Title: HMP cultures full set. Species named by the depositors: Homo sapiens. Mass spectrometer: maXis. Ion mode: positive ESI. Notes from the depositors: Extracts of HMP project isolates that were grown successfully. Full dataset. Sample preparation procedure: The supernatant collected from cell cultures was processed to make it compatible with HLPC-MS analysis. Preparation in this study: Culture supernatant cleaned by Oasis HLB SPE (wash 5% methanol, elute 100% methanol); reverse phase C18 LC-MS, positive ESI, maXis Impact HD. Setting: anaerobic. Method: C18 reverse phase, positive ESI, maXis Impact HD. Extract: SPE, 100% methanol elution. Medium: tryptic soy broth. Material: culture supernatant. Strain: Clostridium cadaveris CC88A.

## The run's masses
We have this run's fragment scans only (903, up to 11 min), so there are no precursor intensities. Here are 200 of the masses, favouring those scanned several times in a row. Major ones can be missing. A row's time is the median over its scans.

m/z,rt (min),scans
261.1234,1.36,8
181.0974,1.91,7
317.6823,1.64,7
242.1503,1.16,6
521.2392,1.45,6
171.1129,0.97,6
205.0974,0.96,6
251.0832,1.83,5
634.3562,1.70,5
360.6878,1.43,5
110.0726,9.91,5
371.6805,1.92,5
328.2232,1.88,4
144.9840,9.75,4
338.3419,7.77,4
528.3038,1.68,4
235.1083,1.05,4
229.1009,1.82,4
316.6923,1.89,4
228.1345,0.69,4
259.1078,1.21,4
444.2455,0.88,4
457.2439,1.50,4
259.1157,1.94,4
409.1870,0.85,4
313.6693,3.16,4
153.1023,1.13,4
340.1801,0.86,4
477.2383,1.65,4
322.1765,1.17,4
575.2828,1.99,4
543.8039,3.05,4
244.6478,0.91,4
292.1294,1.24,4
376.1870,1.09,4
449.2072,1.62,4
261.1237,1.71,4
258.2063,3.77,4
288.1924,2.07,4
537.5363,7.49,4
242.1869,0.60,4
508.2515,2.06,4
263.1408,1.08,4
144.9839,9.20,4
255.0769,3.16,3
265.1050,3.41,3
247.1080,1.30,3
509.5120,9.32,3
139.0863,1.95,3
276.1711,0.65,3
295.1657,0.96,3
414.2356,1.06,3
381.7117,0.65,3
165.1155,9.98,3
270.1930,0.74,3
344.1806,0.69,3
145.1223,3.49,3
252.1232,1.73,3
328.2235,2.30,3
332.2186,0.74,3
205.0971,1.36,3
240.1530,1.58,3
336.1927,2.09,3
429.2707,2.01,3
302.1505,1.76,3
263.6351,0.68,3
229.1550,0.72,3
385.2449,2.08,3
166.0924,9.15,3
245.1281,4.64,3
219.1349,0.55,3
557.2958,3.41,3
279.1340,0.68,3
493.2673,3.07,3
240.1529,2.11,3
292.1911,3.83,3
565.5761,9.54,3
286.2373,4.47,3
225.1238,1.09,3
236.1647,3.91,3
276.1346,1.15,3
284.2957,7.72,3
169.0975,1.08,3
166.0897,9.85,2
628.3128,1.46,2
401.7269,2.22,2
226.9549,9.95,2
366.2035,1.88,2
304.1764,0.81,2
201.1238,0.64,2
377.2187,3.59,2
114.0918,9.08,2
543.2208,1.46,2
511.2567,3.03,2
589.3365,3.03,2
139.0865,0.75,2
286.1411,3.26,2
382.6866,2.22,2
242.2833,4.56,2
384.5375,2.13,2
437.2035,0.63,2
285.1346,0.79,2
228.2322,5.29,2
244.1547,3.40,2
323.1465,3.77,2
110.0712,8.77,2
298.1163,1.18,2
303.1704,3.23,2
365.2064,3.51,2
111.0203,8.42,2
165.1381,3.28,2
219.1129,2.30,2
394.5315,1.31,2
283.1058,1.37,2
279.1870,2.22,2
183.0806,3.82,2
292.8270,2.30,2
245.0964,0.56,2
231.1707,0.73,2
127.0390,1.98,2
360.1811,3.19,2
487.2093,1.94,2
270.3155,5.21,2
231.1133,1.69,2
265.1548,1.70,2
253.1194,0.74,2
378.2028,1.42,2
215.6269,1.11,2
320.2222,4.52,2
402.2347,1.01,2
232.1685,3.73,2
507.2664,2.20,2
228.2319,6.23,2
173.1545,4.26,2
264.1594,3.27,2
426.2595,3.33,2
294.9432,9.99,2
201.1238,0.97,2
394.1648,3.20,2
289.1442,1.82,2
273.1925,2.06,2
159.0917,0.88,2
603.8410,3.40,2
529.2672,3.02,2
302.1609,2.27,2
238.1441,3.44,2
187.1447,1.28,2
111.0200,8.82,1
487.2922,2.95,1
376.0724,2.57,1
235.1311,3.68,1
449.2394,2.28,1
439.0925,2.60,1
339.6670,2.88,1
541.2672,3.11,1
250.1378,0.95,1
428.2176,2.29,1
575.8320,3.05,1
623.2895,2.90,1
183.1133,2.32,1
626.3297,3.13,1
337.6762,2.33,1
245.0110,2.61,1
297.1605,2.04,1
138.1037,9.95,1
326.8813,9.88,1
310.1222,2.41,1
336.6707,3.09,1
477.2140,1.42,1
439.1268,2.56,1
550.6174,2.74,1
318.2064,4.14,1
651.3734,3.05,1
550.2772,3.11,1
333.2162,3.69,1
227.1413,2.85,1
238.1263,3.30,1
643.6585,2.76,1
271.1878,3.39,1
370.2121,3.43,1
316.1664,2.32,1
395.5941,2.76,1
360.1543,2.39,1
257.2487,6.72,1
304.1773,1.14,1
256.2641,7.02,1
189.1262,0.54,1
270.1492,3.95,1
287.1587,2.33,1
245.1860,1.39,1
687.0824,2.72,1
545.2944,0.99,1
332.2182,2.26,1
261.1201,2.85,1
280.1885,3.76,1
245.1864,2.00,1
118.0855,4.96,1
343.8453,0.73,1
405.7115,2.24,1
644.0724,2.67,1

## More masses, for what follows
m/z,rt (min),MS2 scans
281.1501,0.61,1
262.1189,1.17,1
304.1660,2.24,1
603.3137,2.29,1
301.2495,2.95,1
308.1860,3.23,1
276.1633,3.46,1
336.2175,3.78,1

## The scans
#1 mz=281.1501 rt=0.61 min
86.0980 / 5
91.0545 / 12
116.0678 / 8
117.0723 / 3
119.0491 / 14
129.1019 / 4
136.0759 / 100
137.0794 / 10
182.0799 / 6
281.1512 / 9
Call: Characteristic ions: 136.0759 tyrosine immonium. Tentative: Tyrosyl-Valine (C14H20N2O4, [M+H]+), CC(C)C(NC(=O)C(N)Cc1ccc(O)cc1)C(=O)O, or a close isomer. Compound class: Organic acids and derivatives / Carboxylic acids and derivatives.

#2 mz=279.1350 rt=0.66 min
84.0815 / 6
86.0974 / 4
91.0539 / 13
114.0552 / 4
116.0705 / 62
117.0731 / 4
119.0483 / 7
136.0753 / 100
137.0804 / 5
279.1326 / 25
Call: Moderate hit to tyrosyl-proline, NC(Cc1ccc(O)cc1)C(=O)N1CCCC1C(=O)O; C14H18N2O4 as [M+H]+. The formula is firmer than the structure. Belongs to Organic acids and derivatives / Carboxylic acids and derivatives.

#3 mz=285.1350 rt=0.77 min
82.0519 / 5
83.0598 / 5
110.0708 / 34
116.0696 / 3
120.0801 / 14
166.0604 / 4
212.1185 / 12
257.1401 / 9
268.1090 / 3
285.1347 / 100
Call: Neutral losses: CO to 257.1401. Fragment formulas: 268.1090 C15H14N3O2+, 257.1401 C14H17N4O+, 166.0604 C7H8N3O2+, 120.0801 C8H10N+, 110.0708 C5H8N3+, 83.0598 C4H7N2+. Likely CYCLO(-HIS-PHE), O=C1NC(Cc2cnc[nH]2)C(=O)NC1Cc1ccccc1 or a close isomer (C15H16N4O2, [M+H]+). Likely class: Carboxylic acids and derivatives.

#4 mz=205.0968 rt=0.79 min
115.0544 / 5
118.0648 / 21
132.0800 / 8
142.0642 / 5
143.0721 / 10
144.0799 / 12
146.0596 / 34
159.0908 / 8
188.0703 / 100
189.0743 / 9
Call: Fragments: 188.0703 C11H10NO2+, 146.0596 C9H8NO+. Tryptophan, C11H12N2O2, [M+H]+, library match (level 2). SMILES NC(Cc1c[nH]c2ccccc12)C(=O)O. Class: Indoles and derivatives.

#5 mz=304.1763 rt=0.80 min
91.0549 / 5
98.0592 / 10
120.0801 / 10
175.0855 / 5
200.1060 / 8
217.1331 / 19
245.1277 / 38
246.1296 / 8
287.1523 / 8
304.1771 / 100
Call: Assigned product ions: 245.1277 C14H17N2O2+, 217.1331 C13H17N2O+, 200.1060 C13H14NO+, 175.0855 C10H11N2O+, 120.0801 C8H10N+, 98.0592 C5H8NO+. Likely N=C(N)NCCCC1NC(=O)C(Cc2ccccc2)NC1=O or a close isomer (C15H21N5O2, [M+H]+). Likely class: Carboxylic acids and derivatives.

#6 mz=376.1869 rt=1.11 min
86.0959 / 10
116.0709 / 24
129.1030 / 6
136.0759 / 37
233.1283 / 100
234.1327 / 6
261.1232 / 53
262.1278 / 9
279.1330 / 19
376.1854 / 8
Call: Assigned product ions: 261.1232 C14H17N2O3+, 233.1283 C13H17N2O2+, 136.0759 C8H10NO+. Likely Pro-Tyr-Pro, O=C(NC(Cc1ccc(O)cc1)C(=O)N1CCCC1C(=O)O)C1CCCN1 or a close isomer (C19H25N3O5, [M+H]+).

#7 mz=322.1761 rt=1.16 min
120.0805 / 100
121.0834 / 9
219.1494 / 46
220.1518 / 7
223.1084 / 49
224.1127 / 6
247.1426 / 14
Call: Neutral losses: C2H5NO2 to 247.1426. Fragments: 223.1084 C11H15N2O3+, 120.0805 C8H10N+. Likely Val-Phe-Gly, CC(C)C(N)C(=O)NC(Cc1ccccc1)C(=O)NCC(=O)O or a close isomer (C16H23N3O4, [M+H]+). Likely class: Polypeptides.

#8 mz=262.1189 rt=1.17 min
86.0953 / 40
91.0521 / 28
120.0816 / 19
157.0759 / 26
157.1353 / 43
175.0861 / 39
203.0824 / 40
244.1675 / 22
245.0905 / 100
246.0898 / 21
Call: Neutral losses: NH3 to 245.0905. [M+H]+ of C13H15N3O3; a weak lead is Glycyl-tryptophan, NCC(=O)NC(Cc1c[nH]c2ccccc12)C(=O)O or something close to it. Likely class: Carboxylic acids and derivatives. A better scan would help confirm this.

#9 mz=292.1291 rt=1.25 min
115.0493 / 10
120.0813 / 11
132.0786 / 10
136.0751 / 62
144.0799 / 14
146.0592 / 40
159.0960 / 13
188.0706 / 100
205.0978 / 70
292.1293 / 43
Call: Assigned product ions: 205.0978 C11H13N2O2+, 188.0706 C11H10NO2+, 146.0592 C9H8NO+, 136.0751 C8H10NO+. Likely NC(CO)C(=O)NC(Cc1c[nH]c2ccccc12)C(=O)O or a close isomer (C14H17N3O4, [M+H]+). Likely class: Carboxylic acids and derivatives.

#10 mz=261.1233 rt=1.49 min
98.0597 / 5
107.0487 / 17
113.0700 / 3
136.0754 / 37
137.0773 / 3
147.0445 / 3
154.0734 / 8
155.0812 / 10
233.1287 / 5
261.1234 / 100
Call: Diagnostic: 136.0754 tyrosine immonium, 107.0487 hydroxybenzyl. cyclo(tyrosyl-prolyl), C14H16N2O3, [M+H]+, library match (level 2). SMILES O=C1C(Cc2ccc(O)cc2)N=C(O)C2CCCN12. (Carboxylic acids and derivatives)

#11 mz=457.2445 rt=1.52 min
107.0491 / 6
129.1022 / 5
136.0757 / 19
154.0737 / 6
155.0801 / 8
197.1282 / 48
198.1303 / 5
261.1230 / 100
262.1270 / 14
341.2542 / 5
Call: Peaks explained: 261.1230 C14H17N2O3+, 197.1282 C10H17N2O2+, 155.0801 C7H11N2O2+, 136.0757 C8H10NO+. [M+H]+ of C24H32N4O5; a weak lead is Mabetailiamide, CC(C)C1NC(=O)C2CCCN2C(=O)C(Cc2ccc(O)cc2)NC(=O)C2CCCN2C1=O or something close to it. Likely class: Carboxylic acids and derivatives.

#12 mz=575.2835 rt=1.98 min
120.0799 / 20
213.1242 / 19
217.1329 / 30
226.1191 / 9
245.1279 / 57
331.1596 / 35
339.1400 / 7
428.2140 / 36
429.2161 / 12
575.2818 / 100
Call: Fragments: 331.1596 C13H23N4O6+, 245.1279 C14H17N2O2+, 217.1329 C13H17N2O+, 120.0799 C8H10N+. Likely NC(=O)CCC(NC(=O)C1CCCN1C(=O)C1CCCN1C(=O)C(N)Cc1ccccc1)C(=O)NC(CO)C(=O)O or a close isomer (C27H38N6O8, [M+H]+). Likely class: Polypeptides.

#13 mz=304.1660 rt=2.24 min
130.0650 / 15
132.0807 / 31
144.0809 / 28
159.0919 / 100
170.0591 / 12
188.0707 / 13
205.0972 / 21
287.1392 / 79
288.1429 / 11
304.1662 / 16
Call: Neutral losses: NH3 to 287.1392. Assigned product ions: 287.1392 C16H19N2O3+, 159.0919 C10H11N2+, 144.0809 C10H10N+, 132.0807 C9H10N+. [M+H]+ of C16H21N3O3; a weak lead is tryptophylvaline, CC(C)C(NC(=O)C(N)Cc1c[nH]c2ccccc12)C(=O)O or something close to it. Likely class: Carboxylic acids and derivatives.

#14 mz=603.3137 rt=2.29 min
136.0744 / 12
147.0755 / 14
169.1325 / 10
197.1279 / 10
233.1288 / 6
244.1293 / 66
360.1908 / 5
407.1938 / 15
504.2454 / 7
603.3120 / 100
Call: Assigned ions: 244.1293 C10H18N3O4+, 147.0755 C5H11N2O3+, 136.0744 C8H10NO+. Likely CC(C)C(N)C(=O)N1CCCC1C(=O)NC(Cc1ccc(O)cc1)C(=O)N1CCCC1C(=O)NC(CCC(N)=O)C(=O)O or a close isomer (C29H42N6O8, [M+H]+). Likely class: Polypeptides.

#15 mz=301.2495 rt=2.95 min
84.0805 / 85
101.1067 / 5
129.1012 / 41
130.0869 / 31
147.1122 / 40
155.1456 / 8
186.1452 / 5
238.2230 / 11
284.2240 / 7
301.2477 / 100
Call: Fragment formulas: 147.1122 C6H15N2O2+, 130.0869 C6H12NO2+, 129.1012 C6H13N2O+, 101.1067 C5H13N2+, 84.0805 C5H10N+. [M+H]+ of C16H32N2O3. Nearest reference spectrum Lys-C10:0, CCCCCCCCCC(=O)NC(CCCCN)C(=O)O; the fit is partial, so an isomer is as likely. Ambiguous: C10:0 N-Acyl Lysine (CCCCCCCCCC(=O)NCCCCC(N)C(=O)O) fits too.

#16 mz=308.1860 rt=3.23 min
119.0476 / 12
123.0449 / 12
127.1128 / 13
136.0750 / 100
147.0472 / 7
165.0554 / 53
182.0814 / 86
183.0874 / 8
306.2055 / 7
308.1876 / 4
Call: Neutral formula C17H25NO4 ([M+H]+); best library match Tyr-C8:0, SMILES CCCCCCCC(=O)NC(Cc1ccc(O)cc1)C(=O)O. (Carboxylic acids and derivatives)

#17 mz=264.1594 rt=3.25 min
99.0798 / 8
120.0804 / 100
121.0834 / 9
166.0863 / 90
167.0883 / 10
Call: Characteristic ions: 120.0804 phenylalanine immonium. Level 2: Phe-C6:0 | C15H21NO3 | [M+H]+ | CCCCCC(=O)NC(Cc1ccccc1)C(=O)O

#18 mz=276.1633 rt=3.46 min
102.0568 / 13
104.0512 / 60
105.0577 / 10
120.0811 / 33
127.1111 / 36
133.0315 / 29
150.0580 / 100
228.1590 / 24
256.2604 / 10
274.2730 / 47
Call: Neutral losses: CH4S to 228.1590. Peaks explained: 150.0580 C5H12NO2S+, 127.1111 C8H15O+, 120.0811 C8H10N+, 104.0512 C4H10NS+. [M+H]+ of C13H25NO3S, probably Met-C8:0, CCCCCCCC(=O)NC(CCSC)C(=O)O. Likely class: Carboxylic acids and derivatives.
Chance of each structure for C13H25NO3S [M+H]+:
- Met-C8:0, CCCCCCCC(=O)NC(CCSC)C(=O)O, p=74%
- none of these, p=26%

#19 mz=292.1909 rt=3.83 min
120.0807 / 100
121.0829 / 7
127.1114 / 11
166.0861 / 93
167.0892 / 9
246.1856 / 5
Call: Assigned ions: 166.0861 C9H12NO2+, 120.0807 C8H10N+. [M+H]+, C17H25NO3, CCCCCCCC(=O)NC(Cc1ccccc1)C(=O)O, Phe-C8:0 [level 2]

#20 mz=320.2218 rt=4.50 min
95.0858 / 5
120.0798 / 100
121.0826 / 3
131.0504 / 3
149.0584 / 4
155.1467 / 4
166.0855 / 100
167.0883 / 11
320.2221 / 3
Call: Assigned ions: 166.0855 C9H12NO2+, 149.0584 C9H9O2+, 120.0798 C8H10N+, 95.0858 C7H11+. [M+H]+, C19H29NO3, C(CCCCCCCC)C(=O)NC(Cc1ccccc1)C(=O)O, Phe-C10:0 [level 2]

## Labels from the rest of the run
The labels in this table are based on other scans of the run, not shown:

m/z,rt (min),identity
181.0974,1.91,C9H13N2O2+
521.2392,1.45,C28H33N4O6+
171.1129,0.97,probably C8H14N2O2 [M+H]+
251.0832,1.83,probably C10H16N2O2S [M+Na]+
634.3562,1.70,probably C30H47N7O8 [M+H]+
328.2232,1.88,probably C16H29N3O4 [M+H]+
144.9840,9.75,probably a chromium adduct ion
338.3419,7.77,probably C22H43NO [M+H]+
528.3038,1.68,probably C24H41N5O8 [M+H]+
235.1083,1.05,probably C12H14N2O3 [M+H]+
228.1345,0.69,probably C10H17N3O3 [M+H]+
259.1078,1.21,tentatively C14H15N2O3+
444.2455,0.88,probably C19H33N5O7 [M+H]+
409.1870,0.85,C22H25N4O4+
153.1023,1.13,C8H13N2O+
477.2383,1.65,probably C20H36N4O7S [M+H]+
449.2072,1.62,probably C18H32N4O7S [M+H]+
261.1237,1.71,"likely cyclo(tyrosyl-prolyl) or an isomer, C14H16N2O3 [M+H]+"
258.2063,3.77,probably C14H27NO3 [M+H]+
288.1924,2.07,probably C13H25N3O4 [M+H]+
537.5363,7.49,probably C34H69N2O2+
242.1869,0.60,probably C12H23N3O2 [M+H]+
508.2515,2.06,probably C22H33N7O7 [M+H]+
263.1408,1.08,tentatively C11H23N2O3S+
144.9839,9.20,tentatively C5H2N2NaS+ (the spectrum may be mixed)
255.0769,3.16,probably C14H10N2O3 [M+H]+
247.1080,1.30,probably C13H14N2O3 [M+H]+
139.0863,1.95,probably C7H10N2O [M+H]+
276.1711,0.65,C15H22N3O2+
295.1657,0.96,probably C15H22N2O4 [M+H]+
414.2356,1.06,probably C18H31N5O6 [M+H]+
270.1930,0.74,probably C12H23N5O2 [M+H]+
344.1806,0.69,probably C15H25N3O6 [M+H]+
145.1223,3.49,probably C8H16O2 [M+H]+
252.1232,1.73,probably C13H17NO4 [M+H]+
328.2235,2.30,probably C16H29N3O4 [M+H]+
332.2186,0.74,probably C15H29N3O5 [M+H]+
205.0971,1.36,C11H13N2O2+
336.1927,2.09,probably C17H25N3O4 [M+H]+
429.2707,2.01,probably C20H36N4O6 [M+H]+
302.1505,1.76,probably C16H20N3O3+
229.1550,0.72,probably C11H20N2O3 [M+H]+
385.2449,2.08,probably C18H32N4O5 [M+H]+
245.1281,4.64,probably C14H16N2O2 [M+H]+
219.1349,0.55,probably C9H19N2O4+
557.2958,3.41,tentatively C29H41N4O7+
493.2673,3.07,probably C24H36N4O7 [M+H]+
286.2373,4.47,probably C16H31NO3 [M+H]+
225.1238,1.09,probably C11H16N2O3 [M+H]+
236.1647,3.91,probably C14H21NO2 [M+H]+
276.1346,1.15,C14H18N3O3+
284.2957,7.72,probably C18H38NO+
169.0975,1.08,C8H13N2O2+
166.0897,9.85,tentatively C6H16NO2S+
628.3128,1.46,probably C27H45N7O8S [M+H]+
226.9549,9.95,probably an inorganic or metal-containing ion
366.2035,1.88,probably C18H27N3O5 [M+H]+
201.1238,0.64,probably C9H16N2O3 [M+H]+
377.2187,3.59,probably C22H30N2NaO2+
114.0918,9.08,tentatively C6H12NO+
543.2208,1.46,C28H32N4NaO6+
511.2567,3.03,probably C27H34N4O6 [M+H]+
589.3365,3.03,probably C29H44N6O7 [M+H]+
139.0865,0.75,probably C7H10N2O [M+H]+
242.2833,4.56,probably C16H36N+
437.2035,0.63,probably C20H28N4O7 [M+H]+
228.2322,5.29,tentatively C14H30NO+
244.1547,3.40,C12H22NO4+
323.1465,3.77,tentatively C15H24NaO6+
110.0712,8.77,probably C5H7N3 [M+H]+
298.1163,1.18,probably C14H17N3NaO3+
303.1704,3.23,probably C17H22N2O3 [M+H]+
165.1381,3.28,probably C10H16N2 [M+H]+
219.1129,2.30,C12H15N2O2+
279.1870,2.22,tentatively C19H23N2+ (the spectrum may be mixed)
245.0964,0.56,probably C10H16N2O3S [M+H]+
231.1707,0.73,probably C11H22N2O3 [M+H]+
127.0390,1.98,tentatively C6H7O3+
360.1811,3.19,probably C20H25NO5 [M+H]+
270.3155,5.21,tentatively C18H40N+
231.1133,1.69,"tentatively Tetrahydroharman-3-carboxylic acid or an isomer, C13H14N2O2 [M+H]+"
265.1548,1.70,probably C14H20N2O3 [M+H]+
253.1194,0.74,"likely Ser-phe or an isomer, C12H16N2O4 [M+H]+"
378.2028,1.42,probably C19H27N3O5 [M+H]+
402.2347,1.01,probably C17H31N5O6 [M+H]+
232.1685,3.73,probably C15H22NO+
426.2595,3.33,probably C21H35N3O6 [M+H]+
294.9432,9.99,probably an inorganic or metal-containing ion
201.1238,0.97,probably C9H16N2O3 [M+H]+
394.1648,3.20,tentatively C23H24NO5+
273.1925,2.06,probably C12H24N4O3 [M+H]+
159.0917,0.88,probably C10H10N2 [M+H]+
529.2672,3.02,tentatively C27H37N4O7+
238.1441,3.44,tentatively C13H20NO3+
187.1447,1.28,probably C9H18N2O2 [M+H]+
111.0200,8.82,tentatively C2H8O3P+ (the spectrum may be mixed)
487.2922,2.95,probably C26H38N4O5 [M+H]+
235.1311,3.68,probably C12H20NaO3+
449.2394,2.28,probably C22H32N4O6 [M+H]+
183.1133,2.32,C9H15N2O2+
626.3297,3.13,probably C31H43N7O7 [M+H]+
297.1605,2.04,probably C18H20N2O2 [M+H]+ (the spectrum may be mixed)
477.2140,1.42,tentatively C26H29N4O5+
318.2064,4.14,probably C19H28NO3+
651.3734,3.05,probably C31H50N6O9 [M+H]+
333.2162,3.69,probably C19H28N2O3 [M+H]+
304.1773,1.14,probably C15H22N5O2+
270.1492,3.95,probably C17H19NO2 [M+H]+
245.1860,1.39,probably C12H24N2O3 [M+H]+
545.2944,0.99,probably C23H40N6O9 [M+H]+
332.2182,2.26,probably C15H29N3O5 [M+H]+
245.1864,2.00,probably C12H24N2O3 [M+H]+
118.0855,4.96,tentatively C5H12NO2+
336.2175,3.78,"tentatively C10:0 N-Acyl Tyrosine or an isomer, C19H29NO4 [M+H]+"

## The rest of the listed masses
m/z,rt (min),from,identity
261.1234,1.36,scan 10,"putatively cyclo(tyrosyl-prolyl), C14H16N2O3 [M+H]+"
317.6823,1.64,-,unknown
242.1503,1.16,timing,probably [M+NH4]+ of the molecule that gives 225.1238 (C11H16N2O3)
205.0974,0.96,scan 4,"putatively Tryptophan, C11H12N2O2 [M+H]+"
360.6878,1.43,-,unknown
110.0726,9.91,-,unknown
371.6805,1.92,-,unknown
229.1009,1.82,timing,probably [M+H]+ of the molecule that gives 251.0832 (C10H16N2O2S)
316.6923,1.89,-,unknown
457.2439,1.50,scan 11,"tentatively Mabetailiamide or an isomer, C24H32N4O5 [M+H]+"
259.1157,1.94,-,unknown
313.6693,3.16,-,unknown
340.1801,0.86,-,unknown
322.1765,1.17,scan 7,"likely Val-Phe-Gly or an isomer, C16H23N3O4 [M+H]+"
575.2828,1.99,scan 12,"likely NC(=O)CCC(NC(=O)C1CCCN1C(=O)C1CCCN1C(=O)C(N)Cc1ccccc1)C(=O)NC(CO)C(=O)O or an isomer, C27H38N6O8 [M+H]+"
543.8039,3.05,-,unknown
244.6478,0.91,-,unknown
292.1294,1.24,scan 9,"likely NC(CO)C(=O)NC(Cc1c[nH]c2ccccc12)C(=O)O or an isomer, C14H17N3O4 [M+H]+"
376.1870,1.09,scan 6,"likely Pro-Tyr-Pro or an isomer, C19H25N3O5 [M+H]+"
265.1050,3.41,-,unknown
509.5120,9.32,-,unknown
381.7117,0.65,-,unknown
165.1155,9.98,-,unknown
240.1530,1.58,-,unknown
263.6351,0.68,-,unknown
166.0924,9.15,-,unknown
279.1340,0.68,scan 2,"tentatively tyrosyl-proline or an isomer, C14H18N2O4 [M+H]+"
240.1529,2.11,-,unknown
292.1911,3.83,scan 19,"putatively Phe-C8:0, C17H25NO3 [M+H]+"
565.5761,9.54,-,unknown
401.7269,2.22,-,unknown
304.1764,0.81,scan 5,"likely N=C(N)NCCCC1NC(=O)C(Cc2ccccc2)NC1=O or an isomer, C15H21N5O2 [M+H]+"
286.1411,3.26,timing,probably [M+Na]+ of the molecule that gives 264.1594 (putatively Phe-C6:0)
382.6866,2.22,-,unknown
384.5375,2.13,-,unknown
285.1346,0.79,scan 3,"likely CYCLO(-HIS-PHE) or an isomer, C15H16N4O2 [M+H]+"
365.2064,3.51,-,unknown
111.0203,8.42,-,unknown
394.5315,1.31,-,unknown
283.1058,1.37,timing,probably [M+Na]+ of the molecule that gives 261.1234 (putatively cyclo(tyrosyl-prolyl))
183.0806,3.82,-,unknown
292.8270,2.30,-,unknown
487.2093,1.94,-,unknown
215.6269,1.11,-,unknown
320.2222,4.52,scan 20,"putatively Phe-C10:0, C19H29NO3 [M+H]+"
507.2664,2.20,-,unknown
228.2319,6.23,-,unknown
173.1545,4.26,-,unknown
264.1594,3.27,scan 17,"putatively Phe-C6:0, C15H21NO3 [M+H]+"
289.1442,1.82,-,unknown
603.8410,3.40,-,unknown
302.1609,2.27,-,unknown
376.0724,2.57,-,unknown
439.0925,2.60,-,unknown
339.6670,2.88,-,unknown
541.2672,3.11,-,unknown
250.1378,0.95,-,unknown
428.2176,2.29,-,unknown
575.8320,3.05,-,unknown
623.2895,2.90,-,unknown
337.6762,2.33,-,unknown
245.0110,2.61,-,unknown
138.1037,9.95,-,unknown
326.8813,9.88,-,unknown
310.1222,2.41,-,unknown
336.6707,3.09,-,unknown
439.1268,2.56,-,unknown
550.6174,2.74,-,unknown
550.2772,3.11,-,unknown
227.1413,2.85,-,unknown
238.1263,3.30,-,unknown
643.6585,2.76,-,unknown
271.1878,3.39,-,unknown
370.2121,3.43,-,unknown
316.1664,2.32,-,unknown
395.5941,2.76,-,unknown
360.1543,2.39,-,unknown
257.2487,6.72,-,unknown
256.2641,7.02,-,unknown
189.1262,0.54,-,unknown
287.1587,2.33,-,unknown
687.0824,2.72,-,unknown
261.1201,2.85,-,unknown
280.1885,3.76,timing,probably [M+Na]+ of the molecule that gives 258.2063 (C14H27NO3)
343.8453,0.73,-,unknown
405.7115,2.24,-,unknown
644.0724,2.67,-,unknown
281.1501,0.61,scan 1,"tentatively Tyrosyl-Valine or an isomer, C14H20N2O4 [M+H]+"
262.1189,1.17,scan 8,"tentatively Glycyl-tryptophan or an isomer, C13H15N3O3 [M+H]+"
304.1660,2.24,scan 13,"tentatively tryptophylvaline or an isomer, C16H21N3O3 [M+H]+"
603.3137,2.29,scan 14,"likely CC(C)C(N)C(=O)N1CCCC1C(=O)NC(Cc1ccc(O)cc1)C(=O)N1CCCC1C(=O)NC(CCC(N)=O)C(=O)O or an isomer, C29H42N6O8 [M+H]+"
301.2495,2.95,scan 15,"tentatively Lys-C10:0 or an isomer, C16H32N2O3 [M+H]+"
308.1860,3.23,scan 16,"putatively Tyr-C8:0, C17H25NO4 [M+H]+"
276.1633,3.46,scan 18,"likely Met-C8:0, C13H25NO3S [M+H]+"

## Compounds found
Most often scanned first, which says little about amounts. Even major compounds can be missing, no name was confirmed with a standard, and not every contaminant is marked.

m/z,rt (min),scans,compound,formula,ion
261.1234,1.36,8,putatively cyclo(tyrosyl-prolyl),C14H16N2O3,[M+H]+
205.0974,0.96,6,putatively Tryptophan,C11H12N2O2,[M+H]+
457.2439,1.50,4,tentatively Mabetailiamide or an isomer,C24H32N4O5,[M+H]+
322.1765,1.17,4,likely Val-Phe-Gly or an isomer,C16H23N3O4,[M+H]+
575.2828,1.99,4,likely NC(=O)CCC(NC(=O)C1CCCN1C(=O)C1CCCN1C(=O)C(N)Cc1ccccc1)C(=O)NC(CO)C(=O)O or an isomer,C27H38N6O8,[M+H]+
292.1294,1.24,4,likely NC(CO)C(=O)NC(Cc1c[nH]c2ccccc12)C(=O)O or an isomer,C14H17N3O4,[M+H]+
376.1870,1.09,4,likely Pro-Tyr-Pro or an isomer,C19H25N3O5,[M+H]+
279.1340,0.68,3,tentatively tyrosyl-proline or an isomer,C14H18N2O4,[M+H]+
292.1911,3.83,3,putatively Phe-C8:0,C17H25NO3,[M+H]+
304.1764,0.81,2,likely N=C(N)NCCCC1NC(=O)C(Cc2ccccc2)NC1=O or an isomer,C15H21N5O2,[M+H]+
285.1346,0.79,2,likely CYCLO(-HIS-PHE) or an isomer,C15H16N4O2,[M+H]+
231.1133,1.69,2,tentatively Tetrahydroharman-3-carboxylic acid or an isomer,C13H14N2O2,[M+H]+
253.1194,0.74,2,likely Ser-phe or an isomer,C12H16N2O4,[M+H]+
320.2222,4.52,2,putatively Phe-C10:0,C19H29NO3,[M+H]+
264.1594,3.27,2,putatively Phe-C6:0,C15H21NO3,[M+H]+
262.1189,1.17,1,tentatively Glycyl-tryptophan or an isomer,C13H15N3O3,[M+H]+
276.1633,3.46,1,likely Met-C8:0,C13H25NO3S,[M+H]+
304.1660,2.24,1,tentatively tryptophylvaline or an isomer,C16H21N3O3,[M+H]+
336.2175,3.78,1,tentatively C10:0 N-Acyl Tyrosine or an isomer,C19H29NO4,[M+H]+
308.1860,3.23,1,putatively Tyr-C8:0,C17H25NO4,[M+H]+
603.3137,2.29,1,likely CC(C)C(N)C(=O)N1CCCC1C(=O)NC(Cc1ccc(O)cc1)C(=O)N1CCCC1C(=O)NC(CCC(N)=O)C(=O)O or an isomer,C29H42N6O8,[M+H]+
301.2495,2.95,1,tentatively Lys-C10:0 or an isomer,C16H32N2O3,[M+H]+
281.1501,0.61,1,tentatively Tyrosyl-Valine or an isomer,C14H20N2O4,[M+H]+